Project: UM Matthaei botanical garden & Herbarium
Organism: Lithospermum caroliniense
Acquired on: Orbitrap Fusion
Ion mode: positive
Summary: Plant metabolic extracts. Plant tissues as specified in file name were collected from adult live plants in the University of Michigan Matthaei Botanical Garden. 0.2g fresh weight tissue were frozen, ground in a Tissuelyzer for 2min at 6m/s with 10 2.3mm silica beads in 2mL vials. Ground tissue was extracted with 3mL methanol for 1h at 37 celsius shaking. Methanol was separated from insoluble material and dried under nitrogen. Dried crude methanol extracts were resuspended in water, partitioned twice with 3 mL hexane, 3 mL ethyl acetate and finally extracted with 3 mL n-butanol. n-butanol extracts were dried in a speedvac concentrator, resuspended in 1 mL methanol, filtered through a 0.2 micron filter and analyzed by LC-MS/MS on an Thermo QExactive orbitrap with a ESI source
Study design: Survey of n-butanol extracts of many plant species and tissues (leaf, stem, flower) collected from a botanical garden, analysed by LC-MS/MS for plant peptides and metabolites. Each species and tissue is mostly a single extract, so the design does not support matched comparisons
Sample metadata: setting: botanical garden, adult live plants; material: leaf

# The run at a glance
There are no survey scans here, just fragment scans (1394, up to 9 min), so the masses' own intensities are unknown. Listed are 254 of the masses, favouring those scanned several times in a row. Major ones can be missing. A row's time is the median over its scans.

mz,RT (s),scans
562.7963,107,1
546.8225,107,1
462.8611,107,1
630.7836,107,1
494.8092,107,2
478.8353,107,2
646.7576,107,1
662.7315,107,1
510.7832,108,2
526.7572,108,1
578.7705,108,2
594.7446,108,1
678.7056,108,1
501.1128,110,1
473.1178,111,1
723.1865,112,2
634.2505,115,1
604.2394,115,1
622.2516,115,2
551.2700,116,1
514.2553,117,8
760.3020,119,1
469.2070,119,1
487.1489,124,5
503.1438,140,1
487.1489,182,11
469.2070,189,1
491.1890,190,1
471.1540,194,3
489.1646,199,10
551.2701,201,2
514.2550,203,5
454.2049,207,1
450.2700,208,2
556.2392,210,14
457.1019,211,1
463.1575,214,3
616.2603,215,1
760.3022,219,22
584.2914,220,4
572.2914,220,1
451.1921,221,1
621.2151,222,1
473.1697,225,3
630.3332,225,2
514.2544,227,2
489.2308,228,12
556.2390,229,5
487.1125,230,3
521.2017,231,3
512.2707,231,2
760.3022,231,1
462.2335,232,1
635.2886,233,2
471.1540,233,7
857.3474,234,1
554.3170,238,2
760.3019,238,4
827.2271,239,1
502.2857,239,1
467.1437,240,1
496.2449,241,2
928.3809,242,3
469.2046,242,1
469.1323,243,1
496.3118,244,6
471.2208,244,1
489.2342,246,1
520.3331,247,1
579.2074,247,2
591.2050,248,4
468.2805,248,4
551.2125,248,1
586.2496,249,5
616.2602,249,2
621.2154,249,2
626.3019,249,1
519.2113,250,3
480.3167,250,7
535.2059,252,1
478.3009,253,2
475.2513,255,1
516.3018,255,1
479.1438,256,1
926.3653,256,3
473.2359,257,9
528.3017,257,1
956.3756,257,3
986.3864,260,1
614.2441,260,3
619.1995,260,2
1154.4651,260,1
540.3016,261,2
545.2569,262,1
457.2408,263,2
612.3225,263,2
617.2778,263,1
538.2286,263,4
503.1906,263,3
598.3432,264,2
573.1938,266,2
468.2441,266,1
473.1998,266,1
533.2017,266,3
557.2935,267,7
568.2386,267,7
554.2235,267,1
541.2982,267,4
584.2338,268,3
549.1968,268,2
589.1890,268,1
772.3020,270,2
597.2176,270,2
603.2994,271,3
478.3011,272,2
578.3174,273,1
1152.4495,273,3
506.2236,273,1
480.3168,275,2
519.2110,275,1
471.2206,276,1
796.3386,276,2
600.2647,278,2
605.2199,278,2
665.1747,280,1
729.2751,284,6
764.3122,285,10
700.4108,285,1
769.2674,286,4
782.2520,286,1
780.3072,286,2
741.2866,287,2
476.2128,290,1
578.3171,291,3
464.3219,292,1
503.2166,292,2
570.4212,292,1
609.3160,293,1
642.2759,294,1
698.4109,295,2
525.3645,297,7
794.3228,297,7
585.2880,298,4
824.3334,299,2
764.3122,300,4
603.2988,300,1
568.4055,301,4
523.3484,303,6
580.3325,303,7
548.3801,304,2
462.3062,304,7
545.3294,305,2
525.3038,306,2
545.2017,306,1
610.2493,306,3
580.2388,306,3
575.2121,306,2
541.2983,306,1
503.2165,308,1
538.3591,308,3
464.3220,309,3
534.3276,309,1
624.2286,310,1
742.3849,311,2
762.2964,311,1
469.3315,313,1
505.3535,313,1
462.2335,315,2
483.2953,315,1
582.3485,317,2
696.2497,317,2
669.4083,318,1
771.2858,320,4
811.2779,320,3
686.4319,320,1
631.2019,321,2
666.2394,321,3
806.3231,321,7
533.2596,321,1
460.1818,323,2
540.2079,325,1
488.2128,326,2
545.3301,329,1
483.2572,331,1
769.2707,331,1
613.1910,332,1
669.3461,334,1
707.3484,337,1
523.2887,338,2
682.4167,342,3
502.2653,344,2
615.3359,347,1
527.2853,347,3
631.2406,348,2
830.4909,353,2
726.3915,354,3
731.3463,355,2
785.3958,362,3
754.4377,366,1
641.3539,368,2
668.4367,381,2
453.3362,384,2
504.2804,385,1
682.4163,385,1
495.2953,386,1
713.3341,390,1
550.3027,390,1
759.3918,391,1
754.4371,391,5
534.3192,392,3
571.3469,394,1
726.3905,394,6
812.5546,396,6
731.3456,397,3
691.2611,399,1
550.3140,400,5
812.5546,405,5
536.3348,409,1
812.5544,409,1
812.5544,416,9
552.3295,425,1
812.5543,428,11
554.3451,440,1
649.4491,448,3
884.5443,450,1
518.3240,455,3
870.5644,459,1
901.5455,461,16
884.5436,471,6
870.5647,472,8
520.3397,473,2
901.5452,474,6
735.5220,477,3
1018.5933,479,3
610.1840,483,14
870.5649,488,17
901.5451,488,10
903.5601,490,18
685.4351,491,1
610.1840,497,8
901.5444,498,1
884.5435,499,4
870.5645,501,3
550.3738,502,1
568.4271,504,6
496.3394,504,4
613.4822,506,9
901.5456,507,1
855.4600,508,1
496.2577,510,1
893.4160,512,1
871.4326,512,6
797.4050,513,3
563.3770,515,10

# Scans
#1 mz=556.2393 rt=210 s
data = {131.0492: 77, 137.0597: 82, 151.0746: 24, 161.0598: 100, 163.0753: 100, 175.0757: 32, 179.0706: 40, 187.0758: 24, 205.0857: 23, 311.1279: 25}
[M+NH4]+ of C26H34O12; a weak lead is COc1cc(C(OC2OC(CO)C(O)C(O)C2O)C(CO)Oc2ccc(C=CCO)cc2OC)ccc1O or something close to it.
Annotated peaks: 205.0857: C12H13O3+ | 187.0758: C12H11O2+ | 179.0706: C10H11O3+ | 175.0757: C11H11O2+ | 163.0753: C10H11O2+ | 161.0598: C10H9O2+ | 151.0746: C9H11O2+ | 137.0597: C8H9O2+ | 131.0492: C9H7O+

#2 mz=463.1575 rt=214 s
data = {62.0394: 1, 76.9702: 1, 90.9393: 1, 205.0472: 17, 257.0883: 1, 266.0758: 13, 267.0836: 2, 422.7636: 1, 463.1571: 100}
[M+Na]+ of C21H28O10; best candidate, uncertain: COc1cc(C(O)C(CO)Oc2c(OC)cc(C(O)C(O)CO)cc2OC)ccc1O.
Chance of each structure for C21H28O10 [M+Na]+: 0.60 COc1cc(C(O)C(CO)Oc2c(OC)cc(C(O)C(O)CO)cc2OC)ccc1O | 0.40 something else
Annotated peaks: 463.1571: C21H28NaO10+ precursor | 267.0836: C11H16NaO6+ | 266.0758: C11H15NaO6+• | 205.0472: C9H10NaO4+

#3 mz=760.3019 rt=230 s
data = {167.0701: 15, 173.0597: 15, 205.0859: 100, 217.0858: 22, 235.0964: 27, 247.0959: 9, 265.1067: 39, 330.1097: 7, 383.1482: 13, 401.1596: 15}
[M+NH4]+, C34H46O18, COc1cc(C2OCC3C(c4cc(OC)c(OC5OC(CO)C(O)C(O)C5O)c(OC)c4)OCC23)cc(OC)c1OC1OC(CO)C(O)C(O)C1O, Eleutheroside E [level 2] No standard was run, so an isomer is possible. Belongs to Lignans, neolignans and related compounds > Lignan glycosides.
Annotated peaks: 401.1596: C22H25O7+ | 383.1482: C22H23O6+ | 265.1067: C14H17O5+ | 247.0959: C14H15O4+ | 235.0964: C13H15O4+ | 217.0858: C13H13O3+ | 205.0859: C12H13O3+ | 173.0597: C11H9O2+ | 167.0701: C9H11O3+

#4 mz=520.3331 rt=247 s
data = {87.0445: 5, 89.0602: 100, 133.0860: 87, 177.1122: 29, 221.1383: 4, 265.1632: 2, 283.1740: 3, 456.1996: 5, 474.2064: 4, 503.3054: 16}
[M+NH4]+ of undecaethylene glycol (C22H46O12); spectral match. C(COCCOCCOCCOCCOCCOCCOCCO)OCCOCCOCCO.
Annotated peaks: 503.3054: C22H47O12+ | 221.1383: C10H21O5+ (*CCOCCOCCOCCOCCO) | 177.1122: C8H17O4+ (*CCOCCOCCOCCO) | 133.0860: C6H13O3+ (*CCOCCOCCO) | 89.0602: C4H9O2+ (*CCOCCO) | 87.0445: C4H7O2+

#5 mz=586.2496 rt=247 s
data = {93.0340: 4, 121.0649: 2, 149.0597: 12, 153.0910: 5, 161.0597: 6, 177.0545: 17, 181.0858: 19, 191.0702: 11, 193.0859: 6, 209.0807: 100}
[M+NH4]+ of C27H36O13; a weak lead is Citrusin B, COc1cc(C(O)C(CO)Oc2c(OC)cc(C=CCO)cc2OC)ccc1OC1OC(CO)C(O)C(O)C1O or something close to it.
Chance of each structure for C27H36O13 [M+NH4]+: 0.30 Citrusin B, COc1cc(C(O)C(CO)Oc2c(OC)cc(C=CCO)cc2OC)ccc1OC1OC(CO)C(O)C(O)C1O | 0.11 Guaiacylglycerol beta-sinapyl ether 7-O-glucoside, COc1cc(C(OC2OC(CO)C(O)C(O)C2O)C(CO)Oc2c(OC)cc(C=CCO)cc2OC)ccc1O | 0.03 COc1cc(C(O)C(CO)Oc2c(OC)cc(C=CCOC3OC(CO)C(O)C(O)C3O)cc2OC)ccc1O | 0.56 something else
Annotated peaks: 209.0807: C11H13O4+ | 193.0859: C11H13O3+ | 191.0702: C11H11O3+ | 181.0858: C10H13O3+ | 177.0545: C10H9O3+ | 161.0597: C10H9O2+ | 153.0910: C9H13O2+ | 149.0597: C9H9O2+

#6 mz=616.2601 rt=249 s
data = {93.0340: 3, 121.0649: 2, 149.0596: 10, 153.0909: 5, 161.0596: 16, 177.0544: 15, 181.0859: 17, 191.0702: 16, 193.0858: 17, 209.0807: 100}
[M+NH4]+ of C28H38O14; a weak lead is COc1cc(C=CCO)cc(OC)c1OC(CO)C(O)c1cc(OC)c(OC2OC(CO)C(O)C(O)C2O)c(OC)c1 or something close to it. Class: Lignan glycosides.
Chance of each structure for C28H38O14 [M+NH4]+: 0.11 COc1cc(C=CCO)cc(OC)c1OC(CO)C(O)c1cc(OC)c(OC2OC(CO)C(O)C(O)C2O)c(OC)c1 | 0.09 COc1cc(C(O)C(COC2OC(CO)C(O)C(O)C2O)Oc2c(OC)cc(C=CCO)cc2OC)cc(OC)c1O | 0.04 COc1cc(C(O)C(CO)Oc2c(OC)cc(C=CCOC3OC(CO)C(O)C(O)C3O)cc2OC)cc(OC)c1O | 0.03 COc1cc(C(O)C(COC2C(O)OC(CO)C(O)C2O)Oc2c(OC)cc(C=CCO)cc2OC)cc(OC)c1O | 0.73 something else
Annotated peaks: 209.0807: C11H13O4+ | 193.0858: C11H13O3+ | 191.0702: C11H11O3+ | 181.0859: C10H13O3+ | 177.0544: C10H9O3+ | 161.0596: C10H9O2+ | 153.0909: C9H13O2+ | 149.0596: C9H9O2+

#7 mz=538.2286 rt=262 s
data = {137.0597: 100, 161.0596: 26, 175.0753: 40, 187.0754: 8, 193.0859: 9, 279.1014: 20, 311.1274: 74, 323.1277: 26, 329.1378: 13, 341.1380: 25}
Formula C26H32O11, ion [M+NH4]+. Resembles Dehydrodiconiferyl alcohol 4-O-beta-D-glucopyranoside (COc1cc(C2Oc3c(OC)cc(C=CCO)cc3C2CO)ccc1OC1OC(CO)C(O)C(O)C1O) but not peak for peak; possibly an isomer.
Annotated peaks: 341.1380: C20H21O5+ | 329.1378: C19H21O5+ | 311.1274: C19H19O4+ | 279.1014: C18H15O3+ | 193.0859: C11H13O3+ | 187.0754: C12H11O2+ | 175.0753: C11H11O2+ | 161.0596: C10H9O2+ | 137.0597: C8H9O2+

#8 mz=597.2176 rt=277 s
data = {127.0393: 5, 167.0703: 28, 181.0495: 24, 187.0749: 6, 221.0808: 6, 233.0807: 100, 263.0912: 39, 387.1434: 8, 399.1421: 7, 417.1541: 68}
[M+H]+ of C28H36O14; a weak lead is COc1cc(C(=O)C2COC(c3cc(OC)c(OC4OC(CO)C(O)C(O)C4O)c(OC)c3)C2CO)cc(OC)c1O or something close to it.
Annotated peaks: 417.1541: C22H25O8+ | 387.1434: C21H23O7+ | 263.0912: C14H15O5+ | 233.0807: C13H13O4+ | 221.0808: C12H13O4+ | 187.0749: C12H11O2+ | 181.0495: C9H9O4+ | 167.0703: C9H11O3+ | 127.0393: C6H7O3+

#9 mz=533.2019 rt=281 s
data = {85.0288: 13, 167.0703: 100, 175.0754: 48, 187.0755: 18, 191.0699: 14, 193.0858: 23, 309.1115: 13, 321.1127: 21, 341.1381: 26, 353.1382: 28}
[M+H-H2O]+ of C27H34O12; a weak lead is COc1cc(C2Oc3c(OC)cc(C=CCO)cc3C2COC2OC(CO)C(O)C(O)C2O)cc(OC)c1O or something close to it. Class: 2-arylbenzofuran flavonoids.
Annotated peaks: 353.1382: C21H21O5+ | 341.1381: C20H21O5+ | 321.1127: C20H17O4+ | 309.1115: C19H17O4+ | 193.0858: C11H13O3+ | 191.0699: C11H11O3+ | 187.0755: C12H11O2+ | 175.0754: C11H11O2+ | 167.0703: C9H11O3+ | 85.0288: C4H5O2+

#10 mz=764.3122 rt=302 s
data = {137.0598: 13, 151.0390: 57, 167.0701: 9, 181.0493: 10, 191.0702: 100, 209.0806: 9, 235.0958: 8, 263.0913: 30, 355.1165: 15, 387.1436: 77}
[M+NH4]+ of C37H46O16; a weak lead is COc1cc(C2OC(c3cc(OC)c(OC(CO)C(O)c4ccc(OC5OC(CO)C(O)C(O)C5O)c(OC)c4)c(OC)c3)C3COCC23)ccc1O or something close to it. Class: Lignan glycosides.
Annotated peaks: 387.1436: C21H23O7+ | 263.0913: C14H15O5+ | 235.0958: C13H15O4+ | 209.0806: C11H13O4+ | 191.0702: C11H11O3+ | 181.0493: C9H9O4+ | 167.0701: C9H11O3+ | 151.0390: C8H7O3+ | 137.0598: C8H9O2+

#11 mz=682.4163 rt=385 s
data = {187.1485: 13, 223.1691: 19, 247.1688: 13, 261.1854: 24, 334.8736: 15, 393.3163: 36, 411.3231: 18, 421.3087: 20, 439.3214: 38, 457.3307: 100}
[M+NH4]+ of C36H56O11; a weak lead is CC1(C)CCC2(C(=O)OC3OC(CO)C(O)C(O)C3O)CCC3(C)C(=CCC4C5(C)CC(O)C(O)C(C)(C(=O)O)C5CCC43C)C2C1 or something close to it.
Annotated peaks: 457.3307: C29H45O4+ | 439.3214: C29H43O3+ | 393.3163: C28H41O+ | 261.1854: C17H25O2+ | 247.1688: C16H23O2+ | 223.1691: C14H23O2+ | 187.1485: C14H19+

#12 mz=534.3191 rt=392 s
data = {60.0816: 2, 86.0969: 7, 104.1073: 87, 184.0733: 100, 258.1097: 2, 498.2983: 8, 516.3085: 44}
Likely the lipid PC 18:2 (C26H48NO8P, [M+H]+).
Annotated peaks: 516.3085: C26H47NO7P+ | 498.2983: C26H45NO6P+ | 184.0733: C5H15NO4P+ | 104.1073: C5H14NO+ | 86.0969: C5H12N+

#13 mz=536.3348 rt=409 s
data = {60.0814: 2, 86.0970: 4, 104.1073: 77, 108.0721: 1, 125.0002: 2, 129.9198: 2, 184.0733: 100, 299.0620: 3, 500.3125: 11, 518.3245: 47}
A weak lead: LPC 18:2;O, C26H50NO8P, [M+H]+.
Annotated peaks: 518.3245: C26H49NO7P+ | 500.3125: C26H47NO6P+ | 184.0733: C5H15NO4P+ | 104.1073: C5H14NO+ | 86.0970: C5H12N+

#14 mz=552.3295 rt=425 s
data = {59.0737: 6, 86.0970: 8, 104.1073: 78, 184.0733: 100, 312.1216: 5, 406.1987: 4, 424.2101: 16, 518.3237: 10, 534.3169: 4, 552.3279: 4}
A weak lead: LPC 18:2;O2, C26H50NO9P, [M+H]+.
Annotated peaks: 552.3279: C26H51NO9P+ precursor | 424.2101: C18H35NO8P+ | 406.1987: C18H33NO7P+ | 312.1216: C11H23NO7P+ | 184.0733: C5H15NO4P+ | 104.1073: C5H14NO+ | 86.0970: C5H12N+

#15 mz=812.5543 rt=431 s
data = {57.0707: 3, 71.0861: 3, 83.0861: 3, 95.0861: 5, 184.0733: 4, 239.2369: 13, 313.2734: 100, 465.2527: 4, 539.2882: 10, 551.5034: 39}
Level 3: SQDG 16:0_16:0 | C41H78O12S | [M+NH4]+.
Annotated peaks: 551.5034: C35H67O4+ | 539.2882: C25H47O10S+ | 465.2527: C22H41O8S+ | 313.2734: C19H37O3+ | 239.2369: C16H31O+ | 95.0861: C7H11+

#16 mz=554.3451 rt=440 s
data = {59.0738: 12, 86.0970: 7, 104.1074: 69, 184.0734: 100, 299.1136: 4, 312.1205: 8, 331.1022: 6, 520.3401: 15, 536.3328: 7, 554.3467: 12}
A weak lead: PC 18:0;O, C26H52NO9P, [M+H]+.
Annotated peaks: 554.3467: C26H53NO9P+ precursor | 312.1205: C11H23NO7P+ | 184.0734: C5H15NO4P+ | 104.1074: C5H14NO+ | 86.0970: C5H12N+

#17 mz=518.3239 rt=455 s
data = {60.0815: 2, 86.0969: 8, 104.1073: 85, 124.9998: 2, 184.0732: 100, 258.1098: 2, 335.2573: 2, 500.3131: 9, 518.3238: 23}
LPC 18:3, C26H48NO7P, [M+H]+; lysophosphatidylcholine by its class-specific fragments. The chain is known only by its carbons and double bonds.
Annotated peaks: 518.3238: C26H49NO7P+ precursor | 500.3131: C26H47NO6P+ | 184.0732: C5H15NO4P+ | 104.1073: C5H14NO+ | 86.0969: C5H12N+

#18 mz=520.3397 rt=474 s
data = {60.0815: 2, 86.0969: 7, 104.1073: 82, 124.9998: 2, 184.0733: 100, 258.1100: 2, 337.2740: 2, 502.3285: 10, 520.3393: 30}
Fragments are those of a lysophosphatidylcholine. Mass fits LPC 18:2, C26H50NO7P, as [M+H]+.
Annotated peaks: 520.3393: C26H51NO7P+ precursor | 502.3285: C26H49NO6P+ | 184.0733: C5H15NO4P+ | 104.1073: C5H14NO+ | 86.0969: C5H12N+

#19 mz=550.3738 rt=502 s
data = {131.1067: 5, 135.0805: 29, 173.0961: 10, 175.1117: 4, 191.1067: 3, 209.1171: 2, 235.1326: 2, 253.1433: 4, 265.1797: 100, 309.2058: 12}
[M+NH4]+ of C31H48O7; best candidate, uncertain: CCCCOCCOCC(O)COc1ccc(C(C)(C)c2ccc(OCC(O)COCCCC)cc2)cc1. Class: Benzene and substituted derivatives.
Chance of each structure for C31H48O7 [M+NH4]+: 0.65 CCCCOCCOCC(O)COc1ccc(C(C)(C)c2ccc(OCC(O)COCCCC)cc2)cc1 | 0.03 CC(C)COCCOCC(O)COc1ccc(C(C)(C)c2ccc(OCC(O)COCC(C)C)cc2)cc1 (in silico) | 0.32 something else
Annotated peaks: 309.2058: C18H29O4+ | 265.1797: C16H25O3+ | 253.1433: C14H21O4+ | 173.0961: C12H13O+ | 135.0805: C9H11O+ | 131.1067: C7H15O2+

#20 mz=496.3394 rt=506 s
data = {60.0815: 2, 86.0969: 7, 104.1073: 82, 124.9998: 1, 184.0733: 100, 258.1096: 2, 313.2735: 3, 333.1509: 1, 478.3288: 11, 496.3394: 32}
Level 3: LPC 16:0 | C24H50NO7P | [M+H]+.
Annotated peaks: 496.3394: C24H51NO7P+ precursor | 478.3288: C24H49NO6P+ | 184.0733: C5H15NO4P+ | 104.1073: C5H14NO+ | 86.0969: C5H12N+

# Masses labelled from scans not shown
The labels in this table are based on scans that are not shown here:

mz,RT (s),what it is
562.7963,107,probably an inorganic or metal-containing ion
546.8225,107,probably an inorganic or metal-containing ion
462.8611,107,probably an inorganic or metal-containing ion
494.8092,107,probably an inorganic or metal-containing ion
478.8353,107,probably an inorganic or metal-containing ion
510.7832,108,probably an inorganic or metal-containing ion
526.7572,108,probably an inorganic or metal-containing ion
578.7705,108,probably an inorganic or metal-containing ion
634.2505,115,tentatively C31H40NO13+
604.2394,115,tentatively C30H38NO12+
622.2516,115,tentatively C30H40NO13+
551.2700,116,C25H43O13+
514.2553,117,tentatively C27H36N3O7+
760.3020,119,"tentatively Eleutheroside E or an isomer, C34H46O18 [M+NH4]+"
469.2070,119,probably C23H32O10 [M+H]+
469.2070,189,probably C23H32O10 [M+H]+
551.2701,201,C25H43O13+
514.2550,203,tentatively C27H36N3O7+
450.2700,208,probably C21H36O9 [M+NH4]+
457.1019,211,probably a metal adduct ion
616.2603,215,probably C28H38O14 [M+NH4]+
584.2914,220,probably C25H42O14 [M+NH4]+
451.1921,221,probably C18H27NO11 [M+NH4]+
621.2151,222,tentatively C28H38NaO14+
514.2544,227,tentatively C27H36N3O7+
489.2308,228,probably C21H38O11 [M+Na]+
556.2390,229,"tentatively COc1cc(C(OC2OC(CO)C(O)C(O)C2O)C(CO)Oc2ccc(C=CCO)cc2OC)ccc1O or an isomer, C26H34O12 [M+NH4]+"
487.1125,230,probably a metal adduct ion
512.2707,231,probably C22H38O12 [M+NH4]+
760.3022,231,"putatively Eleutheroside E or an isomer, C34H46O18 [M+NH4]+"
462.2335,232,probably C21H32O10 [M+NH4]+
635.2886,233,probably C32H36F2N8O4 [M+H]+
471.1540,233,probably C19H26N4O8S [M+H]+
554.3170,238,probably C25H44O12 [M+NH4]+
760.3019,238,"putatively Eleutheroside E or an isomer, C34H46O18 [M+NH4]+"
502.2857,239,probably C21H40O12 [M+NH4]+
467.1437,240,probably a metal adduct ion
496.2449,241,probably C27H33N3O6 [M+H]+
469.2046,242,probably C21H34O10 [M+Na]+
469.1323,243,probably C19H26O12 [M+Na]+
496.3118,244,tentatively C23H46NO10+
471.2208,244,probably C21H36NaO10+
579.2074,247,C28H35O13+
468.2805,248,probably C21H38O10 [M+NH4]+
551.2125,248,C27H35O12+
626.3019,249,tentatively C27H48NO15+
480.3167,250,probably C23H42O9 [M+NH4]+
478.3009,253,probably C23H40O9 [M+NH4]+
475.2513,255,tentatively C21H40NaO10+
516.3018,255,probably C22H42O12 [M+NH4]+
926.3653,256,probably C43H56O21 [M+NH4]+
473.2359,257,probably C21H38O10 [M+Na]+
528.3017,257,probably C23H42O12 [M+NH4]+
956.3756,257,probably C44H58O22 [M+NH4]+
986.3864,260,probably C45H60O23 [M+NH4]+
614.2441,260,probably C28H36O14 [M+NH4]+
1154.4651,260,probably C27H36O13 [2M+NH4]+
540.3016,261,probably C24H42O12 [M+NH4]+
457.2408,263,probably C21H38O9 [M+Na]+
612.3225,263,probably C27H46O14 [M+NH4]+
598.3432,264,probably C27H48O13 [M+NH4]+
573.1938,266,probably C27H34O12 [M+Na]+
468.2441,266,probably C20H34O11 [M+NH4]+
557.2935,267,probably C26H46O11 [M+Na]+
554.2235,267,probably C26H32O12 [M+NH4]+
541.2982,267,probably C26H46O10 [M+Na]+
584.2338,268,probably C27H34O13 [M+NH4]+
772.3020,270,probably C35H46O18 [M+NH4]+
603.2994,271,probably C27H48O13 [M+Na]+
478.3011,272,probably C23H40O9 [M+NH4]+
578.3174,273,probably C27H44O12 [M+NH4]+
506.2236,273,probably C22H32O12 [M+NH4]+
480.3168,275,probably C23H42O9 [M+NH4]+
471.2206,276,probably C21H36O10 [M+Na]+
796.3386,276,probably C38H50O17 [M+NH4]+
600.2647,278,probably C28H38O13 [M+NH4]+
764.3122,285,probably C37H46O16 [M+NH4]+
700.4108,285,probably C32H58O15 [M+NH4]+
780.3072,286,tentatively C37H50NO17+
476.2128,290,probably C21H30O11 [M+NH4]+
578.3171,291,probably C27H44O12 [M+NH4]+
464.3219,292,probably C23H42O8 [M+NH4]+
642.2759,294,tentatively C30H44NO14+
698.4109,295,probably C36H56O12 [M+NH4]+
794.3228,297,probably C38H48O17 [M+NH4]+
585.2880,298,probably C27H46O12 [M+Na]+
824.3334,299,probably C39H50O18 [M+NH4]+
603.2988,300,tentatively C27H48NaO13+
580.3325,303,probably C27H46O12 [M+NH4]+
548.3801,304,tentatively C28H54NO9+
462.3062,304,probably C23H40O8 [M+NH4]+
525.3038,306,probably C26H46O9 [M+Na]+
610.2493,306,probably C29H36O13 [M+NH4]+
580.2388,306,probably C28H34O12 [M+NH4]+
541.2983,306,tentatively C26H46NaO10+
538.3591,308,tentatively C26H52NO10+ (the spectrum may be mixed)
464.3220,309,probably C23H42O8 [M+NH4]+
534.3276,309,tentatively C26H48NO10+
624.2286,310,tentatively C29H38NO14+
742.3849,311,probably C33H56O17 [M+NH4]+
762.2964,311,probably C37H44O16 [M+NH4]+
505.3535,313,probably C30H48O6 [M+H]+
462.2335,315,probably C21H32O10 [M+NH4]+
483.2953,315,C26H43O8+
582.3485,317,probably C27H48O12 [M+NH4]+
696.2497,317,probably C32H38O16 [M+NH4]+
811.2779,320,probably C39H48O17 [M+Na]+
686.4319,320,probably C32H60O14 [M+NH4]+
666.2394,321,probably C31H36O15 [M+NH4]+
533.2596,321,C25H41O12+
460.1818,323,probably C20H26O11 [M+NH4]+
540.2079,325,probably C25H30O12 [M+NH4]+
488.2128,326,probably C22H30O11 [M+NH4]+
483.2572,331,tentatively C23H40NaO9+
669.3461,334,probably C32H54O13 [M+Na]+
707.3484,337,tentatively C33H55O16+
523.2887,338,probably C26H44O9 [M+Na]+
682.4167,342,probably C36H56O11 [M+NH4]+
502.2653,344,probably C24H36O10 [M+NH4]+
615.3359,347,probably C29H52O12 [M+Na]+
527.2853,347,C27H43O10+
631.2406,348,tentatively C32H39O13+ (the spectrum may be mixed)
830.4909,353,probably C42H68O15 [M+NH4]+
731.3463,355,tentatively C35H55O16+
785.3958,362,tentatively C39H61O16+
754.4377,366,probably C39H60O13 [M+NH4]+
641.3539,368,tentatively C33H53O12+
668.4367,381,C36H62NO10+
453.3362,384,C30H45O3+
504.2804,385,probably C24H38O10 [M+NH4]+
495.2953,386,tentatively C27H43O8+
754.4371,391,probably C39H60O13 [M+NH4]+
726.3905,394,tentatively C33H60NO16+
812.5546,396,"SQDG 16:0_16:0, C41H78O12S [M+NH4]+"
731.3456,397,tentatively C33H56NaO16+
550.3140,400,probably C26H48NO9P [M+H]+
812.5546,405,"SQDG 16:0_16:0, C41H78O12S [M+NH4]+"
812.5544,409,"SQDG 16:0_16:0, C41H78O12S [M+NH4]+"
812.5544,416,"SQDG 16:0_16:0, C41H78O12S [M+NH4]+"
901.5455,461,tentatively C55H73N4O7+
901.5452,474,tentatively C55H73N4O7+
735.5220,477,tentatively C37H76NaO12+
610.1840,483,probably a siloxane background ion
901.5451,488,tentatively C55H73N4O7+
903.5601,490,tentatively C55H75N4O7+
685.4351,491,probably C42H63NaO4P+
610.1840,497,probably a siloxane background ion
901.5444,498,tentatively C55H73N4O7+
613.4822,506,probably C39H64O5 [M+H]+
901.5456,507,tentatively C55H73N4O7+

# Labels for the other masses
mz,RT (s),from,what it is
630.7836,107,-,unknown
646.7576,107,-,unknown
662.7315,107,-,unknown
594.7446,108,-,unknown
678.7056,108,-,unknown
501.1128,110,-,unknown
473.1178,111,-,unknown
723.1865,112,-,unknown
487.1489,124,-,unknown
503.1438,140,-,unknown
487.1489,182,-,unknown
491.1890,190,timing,probably [M+Na]+ of the molecule that gives 469.2070 (C23H32O10)
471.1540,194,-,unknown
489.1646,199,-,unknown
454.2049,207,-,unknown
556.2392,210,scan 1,"tentatively COc1cc(C(OC2OC(CO)C(O)C(O)C2O)C(CO)Oc2ccc(C=CCO)cc2OC)ccc1O or an isomer, C26H34O12 [M+NH4]+"
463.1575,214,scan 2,"tentatively COc1cc(C(O)C(CO)Oc2c(OC)cc(C(O)C(O)CO)cc2OC)ccc1O, C21H28O10 [M+Na]+"
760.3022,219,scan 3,"putatively Eleutheroside E or an isomer, C34H46O18 [M+NH4]+"
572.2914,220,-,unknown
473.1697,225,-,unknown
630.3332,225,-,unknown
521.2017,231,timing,probably [M+H-H2O]+ of the molecule that gives 556.2390 (C26H34O12)
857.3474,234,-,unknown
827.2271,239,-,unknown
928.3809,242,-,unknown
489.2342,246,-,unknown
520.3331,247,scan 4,"putatively undecaethylene glycol, C22H46O12 [M+NH4]+, usually a lab contaminant"
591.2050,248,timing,probably [M+Na]+ of the molecule that gives 586.2496 (tentatively Citrusin B or an isomer)
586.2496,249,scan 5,"tentatively Citrusin B or an isomer, C27H36O13 [M+NH4]+"
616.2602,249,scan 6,"tentatively COc1cc(C=CCO)cc(OC)c1OC(CO)C(O)c1cc(OC)c(OC2OC(CO)C(O)C(O)C2O)c(OC)c1 or an isomer, C28H38O14 [M+NH4]+"
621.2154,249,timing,probably [M+Na]+ of the molecule that gives 616.2602 (C28H38O14)
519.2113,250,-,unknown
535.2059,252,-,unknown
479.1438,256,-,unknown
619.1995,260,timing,probably [M+Na]+ of the molecule that gives 614.2441 (C28H36O14)
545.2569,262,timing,probably [M+Na]+ of the molecule that gives 540.3016 (C24H42O12)
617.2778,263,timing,probably [M+Na]+ of the molecule that gives 612.3225 (C27H46O14)
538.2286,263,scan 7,"tentatively Dehydrodiconiferyl alcohol 4-O-beta-D-glucopyranoside or an isomer, C26H32O11 [M+NH4]+"
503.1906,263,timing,probably [M+H-H2O]+ of the molecule that gives 538.2286 (C26H32O11)
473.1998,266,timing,probably [M+Na]+ of the molecule that gives 468.2441 (C20H34O11)
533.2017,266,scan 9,"tentatively COc1cc(C2Oc3c(OC)cc(C=CCO)cc3C2COC2OC(CO)C(O)C(O)C2O)cc(OC)c1O or an isomer, C27H34O12 [M+H-H2O]+"
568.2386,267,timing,probably [M+NH4]+ of the molecule that gives 533.2017 (C27H34O12)
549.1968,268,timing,probably [M+H-H2O]+ of the molecule that gives 584.2338 (C27H34O13)
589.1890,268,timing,probably [M+Na]+ of the molecule that gives 584.2338 (C27H34O13)
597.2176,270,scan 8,"tentatively COc1cc(C(=O)C2COC(c3cc(OC)c(OC4OC(CO)C(O)C(O)C4O)c(OC)c3)C2CO)cc(OC)c1O or an isomer, C28H36O14 [M+H]+"
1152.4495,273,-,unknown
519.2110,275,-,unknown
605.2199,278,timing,probably [M+Na]+ of the molecule that gives 600.2647 (C28H38O13)
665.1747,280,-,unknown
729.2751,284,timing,probably [M+H-H2O]+ of the molecule that gives 764.3122 (C37H46O16)
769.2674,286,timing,probably [M+Na]+ of the molecule that gives 764.3122 (C37H46O16)
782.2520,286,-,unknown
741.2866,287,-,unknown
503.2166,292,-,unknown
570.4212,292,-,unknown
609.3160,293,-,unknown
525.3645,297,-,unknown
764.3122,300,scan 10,"tentatively COc1cc(C2OC(c3cc(OC)c(OC(CO)C(O)c4ccc(OC5OC(CO)C(O)C(O)C5O)c(OC)c4)c(OC)c3)C3COCC23)ccc1O or an isomer, C37H46O16 [M+NH4]+"
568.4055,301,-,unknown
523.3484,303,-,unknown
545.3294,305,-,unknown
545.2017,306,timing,probably [M+H-H2O]+ of the molecule that gives 580.2388 (C28H34O12)
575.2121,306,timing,probably [M+H-H2O]+ of the molecule that gives 610.2493 (C29H36O13)
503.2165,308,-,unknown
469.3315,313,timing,probably [M+H-2H2O]+ of the molecule that gives 505.3535 (C30H48O6)
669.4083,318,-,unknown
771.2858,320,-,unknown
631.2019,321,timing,probably [M+H-H2O]+ of the molecule that gives 666.2394 (C31H36O15)
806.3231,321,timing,probably [M+NH4]+ of the molecule that gives 811.2779 (C39H48O17)
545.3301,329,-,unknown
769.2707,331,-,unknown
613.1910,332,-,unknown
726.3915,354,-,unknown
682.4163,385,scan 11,"tentatively CC1(C)CCC2(C(=O)OC3OC(CO)C(O)C(O)C3O)CCC3(C)C(=CCC4C5(C)CC(O)C(O)C(C)(C(=O)O)C5CCC43C)C2C1 or an isomer, C36H56O11 [M+NH4]+"
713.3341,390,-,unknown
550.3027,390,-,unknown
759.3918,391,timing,probably [M+Na]+ of the molecule that gives 754.4371 (C39H60O13)
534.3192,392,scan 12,"likely PC 18:2, C26H48NO8P [M+H]+"
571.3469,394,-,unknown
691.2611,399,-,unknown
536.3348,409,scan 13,"tentatively LPC 18:2;O, C26H50NO8P [M+H]+"
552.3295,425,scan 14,"tentatively LPC 18:2;O2, C26H50NO9P [M+H]+"
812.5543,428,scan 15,"SQDG 16:0_16:0, C41H78O12S [M+NH4]+"
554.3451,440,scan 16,"tentatively PC 18:0;O, C26H52NO9P [M+H]+"
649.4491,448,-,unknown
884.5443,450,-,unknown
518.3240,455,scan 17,"LPC 18:3, C26H48NO7P [M+H]+"
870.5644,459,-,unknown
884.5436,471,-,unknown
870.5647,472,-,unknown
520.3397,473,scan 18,"LPC 18:2, C26H50NO7P [M+H]+"
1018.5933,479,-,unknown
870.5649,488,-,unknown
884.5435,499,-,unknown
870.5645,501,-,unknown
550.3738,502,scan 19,"tentatively CCCCOCCOCC(O)COc1ccc(C(C)(C)c2ccc(OCC(O)COCCCC)cc2)cc1, C31H48O7 [M+NH4]+, usually a lab contaminant"
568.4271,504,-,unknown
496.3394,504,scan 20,"LPC 16:0, C24H50NO7P [M+H]+"
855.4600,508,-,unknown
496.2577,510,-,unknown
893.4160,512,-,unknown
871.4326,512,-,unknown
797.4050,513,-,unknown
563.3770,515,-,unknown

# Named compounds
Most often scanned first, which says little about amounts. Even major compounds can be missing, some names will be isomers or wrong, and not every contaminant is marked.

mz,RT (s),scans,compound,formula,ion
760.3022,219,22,putatively Eleutheroside E or an isomer,C34H46O18,[M+NH4]+
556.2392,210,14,tentatively COc1cc(C(OC2OC(CO)C(O)C(O)C2O)C(CO)Oc2ccc(C=CCO)cc2OC)ccc1O or an isomer,C26H34O12,[M+NH4]+
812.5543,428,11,SQDG 16:0_16:0,C41H78O12S,[M+NH4]+
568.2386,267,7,tentatively COc1cc(C2Oc3c(OC)cc(C=CCO)cc3C2COC2OC(CO)C(O)C(O)C2O)cc(OC)c1O or an isomer,C27H34O12,probably [M+NH4]+
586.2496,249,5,tentatively Citrusin B or an isomer,C27H36O13,[M+NH4]+
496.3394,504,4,LPC 16:0,C24H50NO7P,[M+H]+
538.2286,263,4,tentatively Dehydrodiconiferyl alcohol 4-O-beta-D-glucopyranoside or an isomer,C26H32O11,[M+NH4]+
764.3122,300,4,tentatively COc1cc(C2OC(c3cc(OC)c(OC(CO)C(O)c4ccc(OC5OC(CO)C(O)C(O)C5O)c(OC)c4)c(OC)c3)C3COCC23)ccc1O or an isomer,C37H46O16,[M+NH4]+
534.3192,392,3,likely PC 18:2,C26H48NO8P,[M+H]+
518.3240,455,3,LPC 18:3,C26H48NO7P,[M+H]+
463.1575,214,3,tentatively COc1cc(C(O)C(CO)Oc2c(OC)cc(C(O)C(O)CO)cc2OC)ccc1O,C21H28O10,[M+Na]+
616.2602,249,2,tentatively COc1cc(C=CCO)cc(OC)c1OC(CO)C(O)c1cc(OC)c(OC2OC(CO)C(O)C(O)C2O)c(OC)c1 or an isomer,C28H38O14,[M+NH4]+
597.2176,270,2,tentatively COc1cc(C(=O)C2COC(c3cc(OC)c(OC4OC(CO)C(O)C(O)C4O)c(OC)c3)C2CO)cc(OC)c1O or an isomer,C28H36O14,[M+H]+
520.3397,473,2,LPC 18:2,C26H50NO7P,[M+H]+
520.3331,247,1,"putatively undecaethylene glycol, usually a lab contaminant",C22H46O12,[M+NH4]+
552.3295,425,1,tentatively LPC 18:2;O2,C26H50NO9P,[M+H]+
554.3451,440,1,tentatively PC 18:0;O,C26H52NO9P,[M+H]+
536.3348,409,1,tentatively LPC 18:2;O,C26H50NO8P,[M+H]+
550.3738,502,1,"tentatively CCCCOCCOCC(O)COc1ccc(C(C)(C)c2ccc(OCC(O)COCCCC)cc2)cc1, usually a lab contaminant",C31H48O7,[M+NH4]+
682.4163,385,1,tentatively CC1(C)CCC2(C(=O)OC3OC(CO)C(O)C(O)C3O)CCC3(C)C(=CCC4C5(C)CC(O)C(O)C(C)(C(=O)O)C5CCC43C)C2C1 or an isomer,C36H56O11,[M+NH4]+